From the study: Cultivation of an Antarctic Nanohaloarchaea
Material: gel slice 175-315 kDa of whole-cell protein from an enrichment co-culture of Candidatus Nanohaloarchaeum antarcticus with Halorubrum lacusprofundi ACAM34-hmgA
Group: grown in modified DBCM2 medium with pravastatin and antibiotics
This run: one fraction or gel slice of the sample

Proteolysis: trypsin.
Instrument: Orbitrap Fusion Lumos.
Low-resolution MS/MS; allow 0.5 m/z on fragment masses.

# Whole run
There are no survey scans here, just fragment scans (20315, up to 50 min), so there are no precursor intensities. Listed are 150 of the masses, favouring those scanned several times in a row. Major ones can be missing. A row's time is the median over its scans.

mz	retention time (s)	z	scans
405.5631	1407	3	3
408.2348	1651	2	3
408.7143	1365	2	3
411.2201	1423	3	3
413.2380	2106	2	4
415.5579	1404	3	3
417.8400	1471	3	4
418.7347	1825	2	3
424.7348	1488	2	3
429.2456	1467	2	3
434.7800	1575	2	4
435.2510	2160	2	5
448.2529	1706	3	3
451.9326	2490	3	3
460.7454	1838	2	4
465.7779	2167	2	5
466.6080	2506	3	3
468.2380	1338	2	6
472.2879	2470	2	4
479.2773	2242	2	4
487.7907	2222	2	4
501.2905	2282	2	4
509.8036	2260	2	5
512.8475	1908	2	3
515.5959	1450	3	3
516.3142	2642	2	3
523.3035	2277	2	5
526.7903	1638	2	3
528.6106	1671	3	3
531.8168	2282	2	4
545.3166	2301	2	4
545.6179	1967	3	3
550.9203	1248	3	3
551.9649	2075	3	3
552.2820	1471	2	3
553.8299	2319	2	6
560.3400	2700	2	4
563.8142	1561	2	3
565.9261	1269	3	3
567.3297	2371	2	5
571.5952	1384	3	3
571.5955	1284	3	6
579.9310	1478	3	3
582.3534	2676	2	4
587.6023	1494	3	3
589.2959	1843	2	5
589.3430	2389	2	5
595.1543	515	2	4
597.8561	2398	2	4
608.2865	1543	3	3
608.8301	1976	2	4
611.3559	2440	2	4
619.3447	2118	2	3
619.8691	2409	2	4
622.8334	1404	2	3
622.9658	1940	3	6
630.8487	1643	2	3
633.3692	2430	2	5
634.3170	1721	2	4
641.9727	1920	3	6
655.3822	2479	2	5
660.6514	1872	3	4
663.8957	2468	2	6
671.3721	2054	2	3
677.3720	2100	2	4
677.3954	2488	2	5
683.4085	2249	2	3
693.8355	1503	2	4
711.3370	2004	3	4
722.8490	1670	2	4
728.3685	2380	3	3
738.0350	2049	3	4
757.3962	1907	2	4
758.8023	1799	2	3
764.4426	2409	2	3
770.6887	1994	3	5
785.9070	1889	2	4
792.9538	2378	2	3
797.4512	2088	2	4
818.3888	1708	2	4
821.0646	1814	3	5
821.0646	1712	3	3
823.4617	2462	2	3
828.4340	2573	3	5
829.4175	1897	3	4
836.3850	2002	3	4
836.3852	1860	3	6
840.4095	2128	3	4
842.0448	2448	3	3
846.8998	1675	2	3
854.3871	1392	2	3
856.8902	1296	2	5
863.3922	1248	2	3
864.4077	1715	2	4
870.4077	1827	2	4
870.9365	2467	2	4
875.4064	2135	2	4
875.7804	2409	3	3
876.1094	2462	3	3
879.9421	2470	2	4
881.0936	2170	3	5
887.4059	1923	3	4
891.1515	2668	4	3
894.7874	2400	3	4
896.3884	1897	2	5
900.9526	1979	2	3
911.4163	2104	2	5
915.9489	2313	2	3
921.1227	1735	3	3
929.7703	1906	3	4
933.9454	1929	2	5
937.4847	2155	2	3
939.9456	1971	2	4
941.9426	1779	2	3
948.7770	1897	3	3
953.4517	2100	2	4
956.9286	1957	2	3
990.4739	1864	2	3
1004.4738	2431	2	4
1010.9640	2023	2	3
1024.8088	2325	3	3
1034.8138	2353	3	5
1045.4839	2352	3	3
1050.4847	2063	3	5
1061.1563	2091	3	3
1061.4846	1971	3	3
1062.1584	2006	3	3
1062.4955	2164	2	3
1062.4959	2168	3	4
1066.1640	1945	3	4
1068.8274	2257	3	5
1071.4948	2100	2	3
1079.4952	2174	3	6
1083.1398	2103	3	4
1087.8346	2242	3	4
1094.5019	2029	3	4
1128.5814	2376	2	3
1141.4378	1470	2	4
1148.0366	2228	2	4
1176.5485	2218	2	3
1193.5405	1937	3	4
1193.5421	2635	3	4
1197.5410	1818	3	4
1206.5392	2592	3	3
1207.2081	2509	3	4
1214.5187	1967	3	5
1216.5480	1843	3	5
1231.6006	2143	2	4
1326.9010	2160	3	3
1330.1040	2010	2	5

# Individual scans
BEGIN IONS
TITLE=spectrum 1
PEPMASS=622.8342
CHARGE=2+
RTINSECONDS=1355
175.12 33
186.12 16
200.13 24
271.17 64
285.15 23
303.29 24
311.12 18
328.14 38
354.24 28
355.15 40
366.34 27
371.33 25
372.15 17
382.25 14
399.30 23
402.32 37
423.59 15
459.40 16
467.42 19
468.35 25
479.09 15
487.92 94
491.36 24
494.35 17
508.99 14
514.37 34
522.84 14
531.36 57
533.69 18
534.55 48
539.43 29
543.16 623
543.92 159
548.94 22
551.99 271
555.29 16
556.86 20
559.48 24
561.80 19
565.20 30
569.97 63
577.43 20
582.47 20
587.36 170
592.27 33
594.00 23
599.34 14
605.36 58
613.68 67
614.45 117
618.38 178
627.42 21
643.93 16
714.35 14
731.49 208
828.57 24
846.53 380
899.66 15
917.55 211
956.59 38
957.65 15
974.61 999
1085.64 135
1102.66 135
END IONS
Peak annotations:
175.12	y1
303.29	y2
402.32	y3
531.36	y4
618.38	y5
731.49	y6
366.34	y6 2+
846.53	y7
917.55	y8
974.61	y9
487.92	y9 2+
1102.66	y10
551.99	y10 2+
587.36	y11 2+
271.17	b3
328.14	b4
399.30	b5
627.42	b7
714.35	b8
285.15	y2-H2O
828.57	y7-H2O
956.59	y9-H2O
1085.64	y10-NH3
543.16	y10-H2O 2+
382.25	b5-NH3
371.33	a5
957.65	y9-H2O 13C
Candidate sequences: {"AAQGADLSEVKR": 0.99}

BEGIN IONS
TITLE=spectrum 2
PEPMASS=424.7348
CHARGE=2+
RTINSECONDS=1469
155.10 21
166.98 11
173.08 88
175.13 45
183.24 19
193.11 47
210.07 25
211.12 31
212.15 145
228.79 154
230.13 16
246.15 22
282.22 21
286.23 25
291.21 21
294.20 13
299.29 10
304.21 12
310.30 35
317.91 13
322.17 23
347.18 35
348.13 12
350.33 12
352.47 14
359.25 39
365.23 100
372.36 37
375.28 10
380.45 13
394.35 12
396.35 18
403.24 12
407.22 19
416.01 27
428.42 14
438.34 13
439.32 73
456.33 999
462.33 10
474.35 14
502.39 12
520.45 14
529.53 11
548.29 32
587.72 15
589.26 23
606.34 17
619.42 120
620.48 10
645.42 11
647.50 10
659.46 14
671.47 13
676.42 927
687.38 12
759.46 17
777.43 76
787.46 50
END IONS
Peak annotations:
175.13	y1
246.15	y2
359.25	y3
456.33	y4
228.79	y4 2+
619.42	y5
310.30	y5 2+
676.42	y6
777.43	y7
173.08	b2
439.32	y4-NH3
155.10	b2-H2O
212.15	b3-H2O
365.23	a4
620.48	y5 13C
Candidate sequences: {"ATGYPIAR": 0.99}

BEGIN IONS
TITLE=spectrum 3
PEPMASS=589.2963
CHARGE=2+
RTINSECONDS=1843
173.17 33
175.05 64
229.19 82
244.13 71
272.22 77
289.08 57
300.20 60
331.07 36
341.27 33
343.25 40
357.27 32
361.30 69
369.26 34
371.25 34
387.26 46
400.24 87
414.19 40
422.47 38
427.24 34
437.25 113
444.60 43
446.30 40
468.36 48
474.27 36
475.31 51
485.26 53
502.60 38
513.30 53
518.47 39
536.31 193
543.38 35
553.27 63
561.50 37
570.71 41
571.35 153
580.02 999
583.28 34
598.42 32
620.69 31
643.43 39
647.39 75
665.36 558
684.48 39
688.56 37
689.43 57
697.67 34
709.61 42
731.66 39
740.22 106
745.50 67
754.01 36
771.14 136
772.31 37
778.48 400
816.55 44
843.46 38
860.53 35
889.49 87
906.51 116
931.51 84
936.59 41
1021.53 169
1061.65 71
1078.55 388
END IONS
Peak annotations:
175.05	y1
437.25	y3
536.31	y4
665.36	y5
778.48	y6
906.51	y7
1021.53	y8
1078.55	y9
400.24	b4
513.30	b5
647.39	y5-H2O
889.49	y7-NH3
244.13	a3
485.26	a5
860.53	a8
580.02	parent-H2O 2+
Candidate sequences: {"VGDQIEVFDR": 0.99}

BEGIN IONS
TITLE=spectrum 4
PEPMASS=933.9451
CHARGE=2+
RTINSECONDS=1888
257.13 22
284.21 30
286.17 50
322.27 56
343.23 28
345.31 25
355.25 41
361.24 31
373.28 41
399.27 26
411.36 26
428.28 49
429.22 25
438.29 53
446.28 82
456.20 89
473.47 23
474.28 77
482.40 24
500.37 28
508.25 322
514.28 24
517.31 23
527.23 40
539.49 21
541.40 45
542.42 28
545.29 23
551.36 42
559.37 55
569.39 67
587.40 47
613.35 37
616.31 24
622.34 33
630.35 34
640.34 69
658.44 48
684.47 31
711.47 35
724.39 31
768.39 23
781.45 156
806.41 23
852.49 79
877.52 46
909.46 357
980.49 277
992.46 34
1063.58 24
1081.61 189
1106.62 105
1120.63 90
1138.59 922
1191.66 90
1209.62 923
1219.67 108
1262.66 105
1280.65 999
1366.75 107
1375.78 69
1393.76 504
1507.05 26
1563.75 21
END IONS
Peak annotations:
322.27	y2
508.25	y4
724.39	y6
781.45	y7
852.49	y8
909.46	y9
980.49	y10
1081.61	y11
541.40	y11 2+
1138.59	y12
1209.62	y13
1280.65	y14
1393.76	y15
1563.75	y17
361.24	b4
474.28	b5
587.40	b6
658.44	b7
1063.58	y11-H2O
1120.63	y12-H2O
1191.66	y13-H2O
1262.66	y14-H2O
1375.78	y15-H2O
286.17	b3-H2O
343.23	b4-H2O
456.20	b5-H2O
569.39	b6-H2O
640.34	b7-H2O
711.47	b8-H2O
768.39	b9-H2O
446.28	a5
559.37	a6
630.35	a7
Candidate sequences: {"TSN[+0.9840]GLLAAGTAGAGTDGEFR": 0.95}

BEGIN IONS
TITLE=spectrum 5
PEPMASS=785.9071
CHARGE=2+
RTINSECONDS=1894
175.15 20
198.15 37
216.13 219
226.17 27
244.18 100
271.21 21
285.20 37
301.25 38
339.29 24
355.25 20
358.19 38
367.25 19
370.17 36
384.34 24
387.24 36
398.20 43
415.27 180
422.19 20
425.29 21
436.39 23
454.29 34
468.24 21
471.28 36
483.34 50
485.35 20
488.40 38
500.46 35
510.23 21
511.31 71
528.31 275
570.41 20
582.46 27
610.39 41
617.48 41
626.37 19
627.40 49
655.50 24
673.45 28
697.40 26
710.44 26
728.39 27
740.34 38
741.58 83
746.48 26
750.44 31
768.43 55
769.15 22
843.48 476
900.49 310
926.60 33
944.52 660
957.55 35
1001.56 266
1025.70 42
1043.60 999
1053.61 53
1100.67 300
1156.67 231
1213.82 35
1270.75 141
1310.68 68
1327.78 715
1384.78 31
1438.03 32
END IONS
Peak annotations:
175.15	y1
488.40	y4
617.48	y5
746.48	y6
843.48	y7
944.52	y8
1043.60	y9
1156.67	y10
1270.75	y11
1327.78	y12
244.18	b2
301.25	b3
415.27	b4
528.31	b5
627.40	b6
471.28	y4-NH3
1310.68	y12-NH3
226.17	b2-H2O
398.20	b4-NH3
510.23	b5-H2O
511.31	b5-NH3
610.39	b6-NH3
710.44	b7-H2O
216.13	a2
387.24	a4
500.46	a5
Candidate sequences: {"[+57.0215]-SVGNIVTPEEAIER": 0.35}

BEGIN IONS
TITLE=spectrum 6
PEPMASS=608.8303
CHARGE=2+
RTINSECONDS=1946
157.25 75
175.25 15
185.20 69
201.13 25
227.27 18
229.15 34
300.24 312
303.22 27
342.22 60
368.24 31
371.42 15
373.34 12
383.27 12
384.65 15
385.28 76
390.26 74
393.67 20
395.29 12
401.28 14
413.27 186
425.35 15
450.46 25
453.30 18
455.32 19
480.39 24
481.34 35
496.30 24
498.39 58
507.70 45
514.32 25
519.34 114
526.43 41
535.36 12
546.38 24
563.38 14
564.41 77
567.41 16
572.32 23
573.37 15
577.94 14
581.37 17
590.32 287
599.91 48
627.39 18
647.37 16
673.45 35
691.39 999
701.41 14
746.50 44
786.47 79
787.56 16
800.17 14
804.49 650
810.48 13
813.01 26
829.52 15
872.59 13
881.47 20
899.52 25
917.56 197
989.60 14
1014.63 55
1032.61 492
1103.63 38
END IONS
Peak annotations:
303.22	y3
390.26	y4
519.34	y5
590.32	y6
691.39	y7
804.49	y8
917.56	y9
1032.61	y10
185.20	b2
300.24	b3
413.27	b4
526.43	b5
627.39	b6
229.15	y2-NH3
572.32	y6-H2O
673.45	y7-H2O
786.47	y8-H2O
899.52	y9-H2O
564.41	y11-H2O 2+
385.28	a4
498.39	a5
599.91	parent-H2O 2+
787.56	y8-H2O 13C
Candidate sequences: {"ALDLLTAESGAR": 0.99}

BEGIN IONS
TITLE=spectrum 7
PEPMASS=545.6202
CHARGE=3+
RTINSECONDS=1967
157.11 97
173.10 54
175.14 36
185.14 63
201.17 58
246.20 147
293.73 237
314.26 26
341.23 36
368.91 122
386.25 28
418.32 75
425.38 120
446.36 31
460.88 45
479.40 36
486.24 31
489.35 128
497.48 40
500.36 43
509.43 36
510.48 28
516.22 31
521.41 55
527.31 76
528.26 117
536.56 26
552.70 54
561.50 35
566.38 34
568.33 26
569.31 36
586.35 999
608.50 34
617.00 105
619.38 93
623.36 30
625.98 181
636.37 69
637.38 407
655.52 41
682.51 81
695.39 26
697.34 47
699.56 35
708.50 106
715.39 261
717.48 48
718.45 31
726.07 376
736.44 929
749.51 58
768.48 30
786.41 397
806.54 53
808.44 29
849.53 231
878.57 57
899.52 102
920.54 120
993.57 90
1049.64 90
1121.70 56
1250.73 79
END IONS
Peak annotations:
175.14	y1
246.20	y2
418.32	y4
489.35	y5
586.35	y6
293.73	y6 2+
715.39	y7
786.41	y8
899.52	y9
749.51	y15 2+
479.40	b4
566.38	b5
637.38	b6
736.44	b7
368.91	b7 2+
849.53	b8
425.38	b8 2+
920.54	b9
460.88	b9 2+
1049.64	b10
695.39	b14 2+
157.11	y1-H2O
568.33	y6-H2O
569.31	y6-NH3
697.34	y7-H2O
619.38	b6-H2O
708.50	a7
Candidate sequences: {"HLDLSAVIAEPAGDAR": 0.99}

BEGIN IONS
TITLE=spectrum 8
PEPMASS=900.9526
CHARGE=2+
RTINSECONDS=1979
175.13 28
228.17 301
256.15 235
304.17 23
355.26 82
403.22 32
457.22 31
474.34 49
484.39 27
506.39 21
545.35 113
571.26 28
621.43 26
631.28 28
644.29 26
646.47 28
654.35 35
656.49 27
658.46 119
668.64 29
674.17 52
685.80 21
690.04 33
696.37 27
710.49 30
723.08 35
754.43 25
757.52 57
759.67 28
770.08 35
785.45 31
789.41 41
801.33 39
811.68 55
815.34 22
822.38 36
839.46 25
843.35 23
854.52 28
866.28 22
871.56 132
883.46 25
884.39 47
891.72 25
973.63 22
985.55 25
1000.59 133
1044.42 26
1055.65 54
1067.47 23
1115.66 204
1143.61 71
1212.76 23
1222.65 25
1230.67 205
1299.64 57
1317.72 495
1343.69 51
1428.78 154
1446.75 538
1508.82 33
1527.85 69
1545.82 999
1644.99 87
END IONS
Peak annotations:
175.13	y1
304.17	y2
403.22	y3
474.34	y4
545.35	y5
658.46	y6
757.52	y7
871.56	y8
1000.59	y9
1115.66	y10
1230.67	y11
1317.72	y12
1446.75	y13
1545.82	y14
1644.99	y15
256.15	b2
355.26	b3
484.39	b4
571.26	b5
801.33	b7
1044.42	b9
1143.61	b10
457.22	y4-NH3
854.52	y8-NH3
1212.76	y11-H2O
1299.64	y12-H2O
1428.78	y13-H2O
1527.85	y14-H2O
228.17	a2
Candidate sequences: {"[+57.0215]-VVVESDDENVIAAVER": 0.85}

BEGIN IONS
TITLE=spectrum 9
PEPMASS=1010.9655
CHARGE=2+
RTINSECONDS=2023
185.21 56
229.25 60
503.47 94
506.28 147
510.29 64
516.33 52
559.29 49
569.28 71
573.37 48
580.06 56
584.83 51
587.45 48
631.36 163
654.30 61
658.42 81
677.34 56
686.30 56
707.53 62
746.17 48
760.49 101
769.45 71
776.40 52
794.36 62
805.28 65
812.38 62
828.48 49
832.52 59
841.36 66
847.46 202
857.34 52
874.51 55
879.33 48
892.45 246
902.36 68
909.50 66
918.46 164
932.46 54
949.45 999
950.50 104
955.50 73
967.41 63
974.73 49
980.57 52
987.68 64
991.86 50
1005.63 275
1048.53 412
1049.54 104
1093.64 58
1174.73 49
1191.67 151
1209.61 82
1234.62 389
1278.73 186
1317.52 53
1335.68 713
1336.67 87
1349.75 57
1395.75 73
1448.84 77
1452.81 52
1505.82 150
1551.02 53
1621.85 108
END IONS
Peak annotations:
506.28	y4
892.45	y8
949.45	y9
1048.53	y10
1234.62	y11
1335.68	y12
1448.84	y13
1505.82	y14
229.25	b2
516.33	b5
573.37	b6
686.30	b7
874.51	y8-H2O
932.46	y9-NH3
769.45	b8-H2O
955.50	b9-H2O
1209.61	b12-NH3
658.42	a7
950.50	y9 13C
1049.54	y10 13C
1336.67	y12 13C
Candidate sequences: {"VEATDGITWVGPSSDAMER": 0.99}

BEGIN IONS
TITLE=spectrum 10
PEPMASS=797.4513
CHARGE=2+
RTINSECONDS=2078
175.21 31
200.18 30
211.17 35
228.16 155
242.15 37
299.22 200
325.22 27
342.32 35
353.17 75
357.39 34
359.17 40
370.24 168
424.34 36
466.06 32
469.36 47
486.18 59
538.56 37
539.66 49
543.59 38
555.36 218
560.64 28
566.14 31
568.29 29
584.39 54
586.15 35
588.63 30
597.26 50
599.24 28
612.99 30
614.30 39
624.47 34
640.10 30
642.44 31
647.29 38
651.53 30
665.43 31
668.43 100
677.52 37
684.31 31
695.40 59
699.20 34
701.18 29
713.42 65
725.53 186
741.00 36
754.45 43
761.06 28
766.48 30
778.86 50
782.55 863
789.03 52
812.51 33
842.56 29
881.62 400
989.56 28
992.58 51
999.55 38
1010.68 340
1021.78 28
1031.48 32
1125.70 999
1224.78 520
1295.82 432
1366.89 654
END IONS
Peak annotations:
175.21	y1
359.17	y3
555.36	y5
668.43	y6
725.53	y7
782.55	y8
881.62	y9
1010.68	y10
1125.70	y11
1224.78	y12
612.99	y12 2+
1295.82	y13
1366.89	y14
228.16	b2
299.22	b3
370.24	b4
469.36	b5
584.39	b6
713.42	b7
812.51	b8
651.53	y6-NH3
992.58	y10-H2O
211.17	b2-NH3
353.17	b4-NH3
695.40	b7-H2O
200.18	a2
Candidate sequences: {"VQAAVDEVGGLPVIAR": 0.99}

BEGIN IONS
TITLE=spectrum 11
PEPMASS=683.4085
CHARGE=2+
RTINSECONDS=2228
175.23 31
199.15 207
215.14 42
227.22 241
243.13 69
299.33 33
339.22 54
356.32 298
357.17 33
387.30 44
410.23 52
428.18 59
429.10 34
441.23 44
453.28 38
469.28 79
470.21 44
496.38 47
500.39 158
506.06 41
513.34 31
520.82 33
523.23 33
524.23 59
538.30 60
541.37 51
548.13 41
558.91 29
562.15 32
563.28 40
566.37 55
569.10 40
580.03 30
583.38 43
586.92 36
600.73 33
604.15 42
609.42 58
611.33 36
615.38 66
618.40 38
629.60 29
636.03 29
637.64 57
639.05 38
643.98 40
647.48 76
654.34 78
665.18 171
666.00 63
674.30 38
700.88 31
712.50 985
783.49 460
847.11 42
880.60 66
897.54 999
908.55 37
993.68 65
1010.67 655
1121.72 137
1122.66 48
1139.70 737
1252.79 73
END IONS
Peak annotations:
175.23	y1
387.30	y3
500.39	y4
615.38	y5
712.50	y6
783.49	y7
897.54	y8
1010.67	y9
1139.70	y10
1252.79	y11
227.22	b2
356.32	b3
469.28	b4
583.38	b5
654.34	b6
880.60	y8-NH3
993.68	y9-NH3
1121.72	y10-H2O
566.37	b5-NH3
199.15	a2
357.17	b3 13C
Candidate sequences: {"LLELNAPDIIVR": 0.99}

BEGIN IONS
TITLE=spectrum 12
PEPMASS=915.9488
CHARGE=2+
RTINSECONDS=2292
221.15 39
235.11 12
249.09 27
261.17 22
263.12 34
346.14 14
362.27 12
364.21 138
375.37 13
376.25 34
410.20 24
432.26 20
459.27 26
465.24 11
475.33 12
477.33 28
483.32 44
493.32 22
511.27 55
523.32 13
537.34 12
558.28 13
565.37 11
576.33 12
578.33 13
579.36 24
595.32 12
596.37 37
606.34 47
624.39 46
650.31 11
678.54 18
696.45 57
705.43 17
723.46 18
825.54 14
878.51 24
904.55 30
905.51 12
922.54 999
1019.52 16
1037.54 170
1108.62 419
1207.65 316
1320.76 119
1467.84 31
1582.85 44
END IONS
Peak annotations:
375.37	y3
696.45	y6
825.54	y7
922.54	y8
1037.54	y9
1108.62	y10
1207.65	y11
1320.76	y12
1467.84	y13
1582.85	y14
249.09	b2
364.21	b3
511.27	b4
624.39	b5
723.46	b6
904.55	y8-H2O
1019.52	y9-H2O
493.32	b4-H2O
606.34	b5-H2O
705.43	b6-H2O
221.15	a2
483.32	a4
596.37	a5
Candidate sequences: {"TFDFLVADPETGYTVR": 0.99}

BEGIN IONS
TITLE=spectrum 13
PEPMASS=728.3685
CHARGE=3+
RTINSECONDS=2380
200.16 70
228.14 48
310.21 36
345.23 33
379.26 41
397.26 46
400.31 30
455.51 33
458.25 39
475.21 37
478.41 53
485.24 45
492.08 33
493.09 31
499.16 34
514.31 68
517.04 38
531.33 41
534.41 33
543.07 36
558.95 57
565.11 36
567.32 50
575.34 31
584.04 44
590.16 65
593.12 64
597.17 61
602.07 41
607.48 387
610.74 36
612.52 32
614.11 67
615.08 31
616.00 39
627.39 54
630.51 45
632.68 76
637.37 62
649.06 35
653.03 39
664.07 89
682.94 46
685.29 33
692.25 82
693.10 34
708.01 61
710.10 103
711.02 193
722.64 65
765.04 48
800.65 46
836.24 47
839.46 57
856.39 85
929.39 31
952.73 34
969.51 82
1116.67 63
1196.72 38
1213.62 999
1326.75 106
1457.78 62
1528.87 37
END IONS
Peak annotations:
475.21	y4
856.39	y7
969.51	y8
1116.67	y9
558.95	y9 2+
1213.62	y10
607.48	y10 2+
1326.75	y11
664.07	y11 2+
1457.78	y12
1528.87	y13
765.04	y13 2+
800.65	y14 2+
228.14	b2
534.41	b11 2+
458.25	y4-NH3
310.21	b3-NH3
397.26	b4-NH3
637.37	b7-H2O
200.16	a2
Candidate sequences: {"QVVSVAAAMIPFLEHDDANR": 0.99}

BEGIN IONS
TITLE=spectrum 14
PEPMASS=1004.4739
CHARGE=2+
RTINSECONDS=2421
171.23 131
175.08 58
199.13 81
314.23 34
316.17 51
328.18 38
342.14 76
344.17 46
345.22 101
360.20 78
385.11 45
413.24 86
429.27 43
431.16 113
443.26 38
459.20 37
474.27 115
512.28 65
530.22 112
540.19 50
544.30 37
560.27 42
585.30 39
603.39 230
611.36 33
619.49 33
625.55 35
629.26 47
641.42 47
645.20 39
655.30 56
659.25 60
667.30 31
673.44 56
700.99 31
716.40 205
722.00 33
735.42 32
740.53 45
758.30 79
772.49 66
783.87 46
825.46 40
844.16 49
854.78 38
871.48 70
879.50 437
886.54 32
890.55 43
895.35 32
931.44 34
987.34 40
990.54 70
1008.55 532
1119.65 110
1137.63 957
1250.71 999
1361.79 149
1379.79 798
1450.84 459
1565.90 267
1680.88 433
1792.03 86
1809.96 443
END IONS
Peak annotations:
175.08	y1
345.22	y3
474.27	y4
603.39	y5
716.40	y6
879.50	y7
1008.55	y8
1137.63	y9
1250.71	y10
1379.79	y11
1450.84	y12
1565.90	y13
1680.88	y14
1809.96	y15
199.13	b2
443.26	b4
629.26	b6
758.30	b7
871.48	b8
585.30	y5-H2O
990.54	y8-H2O
1119.65	y9-H2O
1361.79	y11-H2O
1792.03	y15-H2O
540.19	b5-H2O
611.36	b6-H2O
740.53	b7-H2O
171.23	a2
530.22	a5
Candidate sequences: {"VVEDDAELEEYIEEAVR": 0.99}

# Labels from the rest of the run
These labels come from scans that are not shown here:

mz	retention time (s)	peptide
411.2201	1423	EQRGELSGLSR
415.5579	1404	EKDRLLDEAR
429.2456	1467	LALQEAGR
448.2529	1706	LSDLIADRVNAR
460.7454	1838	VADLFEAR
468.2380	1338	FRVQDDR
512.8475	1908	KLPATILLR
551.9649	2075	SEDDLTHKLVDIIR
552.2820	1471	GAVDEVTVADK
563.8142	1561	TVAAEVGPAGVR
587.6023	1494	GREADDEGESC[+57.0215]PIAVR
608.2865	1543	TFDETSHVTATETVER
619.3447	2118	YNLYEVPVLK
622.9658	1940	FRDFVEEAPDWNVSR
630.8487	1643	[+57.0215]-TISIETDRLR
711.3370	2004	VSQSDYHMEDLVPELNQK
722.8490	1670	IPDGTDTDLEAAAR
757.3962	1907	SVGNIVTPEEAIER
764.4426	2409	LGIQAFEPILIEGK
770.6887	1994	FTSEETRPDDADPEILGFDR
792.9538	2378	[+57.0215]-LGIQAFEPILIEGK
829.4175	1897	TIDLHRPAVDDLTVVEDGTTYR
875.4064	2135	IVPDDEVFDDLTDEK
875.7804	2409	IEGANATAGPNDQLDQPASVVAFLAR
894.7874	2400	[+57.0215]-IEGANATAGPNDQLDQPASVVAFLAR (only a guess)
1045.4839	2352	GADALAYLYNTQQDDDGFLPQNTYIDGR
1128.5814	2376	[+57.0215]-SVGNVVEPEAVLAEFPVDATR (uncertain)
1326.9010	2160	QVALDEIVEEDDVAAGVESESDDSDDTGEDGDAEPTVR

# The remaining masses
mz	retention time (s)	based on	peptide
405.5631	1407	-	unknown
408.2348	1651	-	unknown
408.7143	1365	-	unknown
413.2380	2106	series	probably an ethoxylated polymer, in a series 44.026 Da apart in neutral mass
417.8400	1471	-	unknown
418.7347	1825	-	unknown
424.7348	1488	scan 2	ATGYPIAR
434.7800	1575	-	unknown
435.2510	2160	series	probably an ethoxylated polymer, in a series 44.026 Da apart in neutral mass
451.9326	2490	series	probably an ethoxylated polymer, in a series 44.026 Da apart in neutral mass
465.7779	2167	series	probably an ethoxylated polymer, in a series 44.026 Da apart in neutral mass
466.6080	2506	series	probably an ethoxylated polymer, in a series 44.026 Da apart in neutral mass
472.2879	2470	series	probably an ethoxylated polymer, in a series 44.026 Da apart in neutral mass
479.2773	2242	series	probably an ethoxylated polymer, in a series 44.026 Da apart in neutral mass
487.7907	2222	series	probably an ethoxylated polymer, in a series 44.026 Da apart in neutral mass
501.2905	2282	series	probably an ethoxylated polymer, in a series 44.026 Da apart in neutral mass
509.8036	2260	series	probably an ethoxylated polymer, in a series 44.026 Da apart in neutral mass
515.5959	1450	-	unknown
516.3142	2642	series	probably an ethoxylated polymer, in a series 44.026 Da apart in neutral mass
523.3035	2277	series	probably an ethoxylated polymer, in a series 44.026 Da apart in neutral mass
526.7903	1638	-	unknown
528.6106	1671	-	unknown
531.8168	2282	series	probably an ethoxylated polymer, in a series 44.026 Da apart in neutral mass
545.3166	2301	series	probably an ethoxylated polymer, in a series 44.026 Da apart in neutral mass
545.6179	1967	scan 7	HLDLSAVIAEPAGDAR
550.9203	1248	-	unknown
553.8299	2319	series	probably an ethoxylated polymer, in a series 44.026 Da apart in neutral mass
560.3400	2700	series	probably an ethoxylated polymer, in a series 44.026 Da apart in neutral mass
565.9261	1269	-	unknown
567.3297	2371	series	probably an ethoxylated polymer, in a series 44.026 Da apart in neutral mass
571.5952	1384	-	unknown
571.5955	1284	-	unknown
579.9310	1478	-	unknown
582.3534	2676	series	probably an ethoxylated polymer, in a series 44.026 Da apart in neutral mass
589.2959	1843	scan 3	VGDQIEVFDR
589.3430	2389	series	probably an ethoxylated polymer, in a series 44.026 Da apart in neutral mass
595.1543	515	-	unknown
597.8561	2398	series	probably an ethoxylated polymer, in a series 44.026 Da apart in neutral mass
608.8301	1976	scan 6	ALDLLTAESGAR
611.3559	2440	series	probably an ethoxylated polymer, in a series 44.026 Da apart in neutral mass
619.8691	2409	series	probably an ethoxylated polymer, in a series 44.026 Da apart in neutral mass
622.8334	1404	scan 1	AAQGADLSEVKR
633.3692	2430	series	probably an ethoxylated polymer, in a series 44.026 Da apart in neutral mass
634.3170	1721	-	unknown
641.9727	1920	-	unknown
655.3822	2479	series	probably an ethoxylated polymer, in a series 44.026 Da apart in neutral mass
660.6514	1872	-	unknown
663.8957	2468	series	probably an ethoxylated polymer, in a series 44.026 Da apart in neutral mass
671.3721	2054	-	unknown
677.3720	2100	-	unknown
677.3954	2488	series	probably an ethoxylated polymer, in a series 44.026 Da apart in neutral mass
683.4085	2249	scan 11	LLELNAPDIIVR
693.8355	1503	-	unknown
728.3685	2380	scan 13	QVVSVAAAMIPFLEHDDANR
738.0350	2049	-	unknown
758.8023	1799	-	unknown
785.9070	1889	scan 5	[+57.0215]-SVGNIVTPEEAIER (only a guess)
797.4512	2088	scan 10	VQAAVDEVGGLPVIAR
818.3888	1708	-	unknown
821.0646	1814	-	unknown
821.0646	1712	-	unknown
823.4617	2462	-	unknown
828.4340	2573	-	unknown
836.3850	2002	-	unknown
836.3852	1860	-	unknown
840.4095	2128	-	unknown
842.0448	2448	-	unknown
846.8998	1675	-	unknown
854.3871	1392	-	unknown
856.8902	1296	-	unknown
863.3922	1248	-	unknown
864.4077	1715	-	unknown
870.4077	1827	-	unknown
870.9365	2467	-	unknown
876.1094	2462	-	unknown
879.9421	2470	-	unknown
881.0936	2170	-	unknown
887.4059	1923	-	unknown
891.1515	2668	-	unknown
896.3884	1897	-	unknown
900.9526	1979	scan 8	[+57.0215]-VVVESDDENVIAAVER
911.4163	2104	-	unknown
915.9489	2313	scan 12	TFDFLVADPETGYTVR
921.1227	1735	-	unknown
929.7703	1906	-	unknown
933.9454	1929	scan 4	TSN[+0.9840]GLLAAGTAGAGTDGEFR
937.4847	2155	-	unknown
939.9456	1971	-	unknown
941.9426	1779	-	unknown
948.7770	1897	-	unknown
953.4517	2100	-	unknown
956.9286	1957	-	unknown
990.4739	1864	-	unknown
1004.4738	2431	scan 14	VVEDDAELEEYIEEAVR
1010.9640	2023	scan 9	VEATDGITWVGPSSDAMER
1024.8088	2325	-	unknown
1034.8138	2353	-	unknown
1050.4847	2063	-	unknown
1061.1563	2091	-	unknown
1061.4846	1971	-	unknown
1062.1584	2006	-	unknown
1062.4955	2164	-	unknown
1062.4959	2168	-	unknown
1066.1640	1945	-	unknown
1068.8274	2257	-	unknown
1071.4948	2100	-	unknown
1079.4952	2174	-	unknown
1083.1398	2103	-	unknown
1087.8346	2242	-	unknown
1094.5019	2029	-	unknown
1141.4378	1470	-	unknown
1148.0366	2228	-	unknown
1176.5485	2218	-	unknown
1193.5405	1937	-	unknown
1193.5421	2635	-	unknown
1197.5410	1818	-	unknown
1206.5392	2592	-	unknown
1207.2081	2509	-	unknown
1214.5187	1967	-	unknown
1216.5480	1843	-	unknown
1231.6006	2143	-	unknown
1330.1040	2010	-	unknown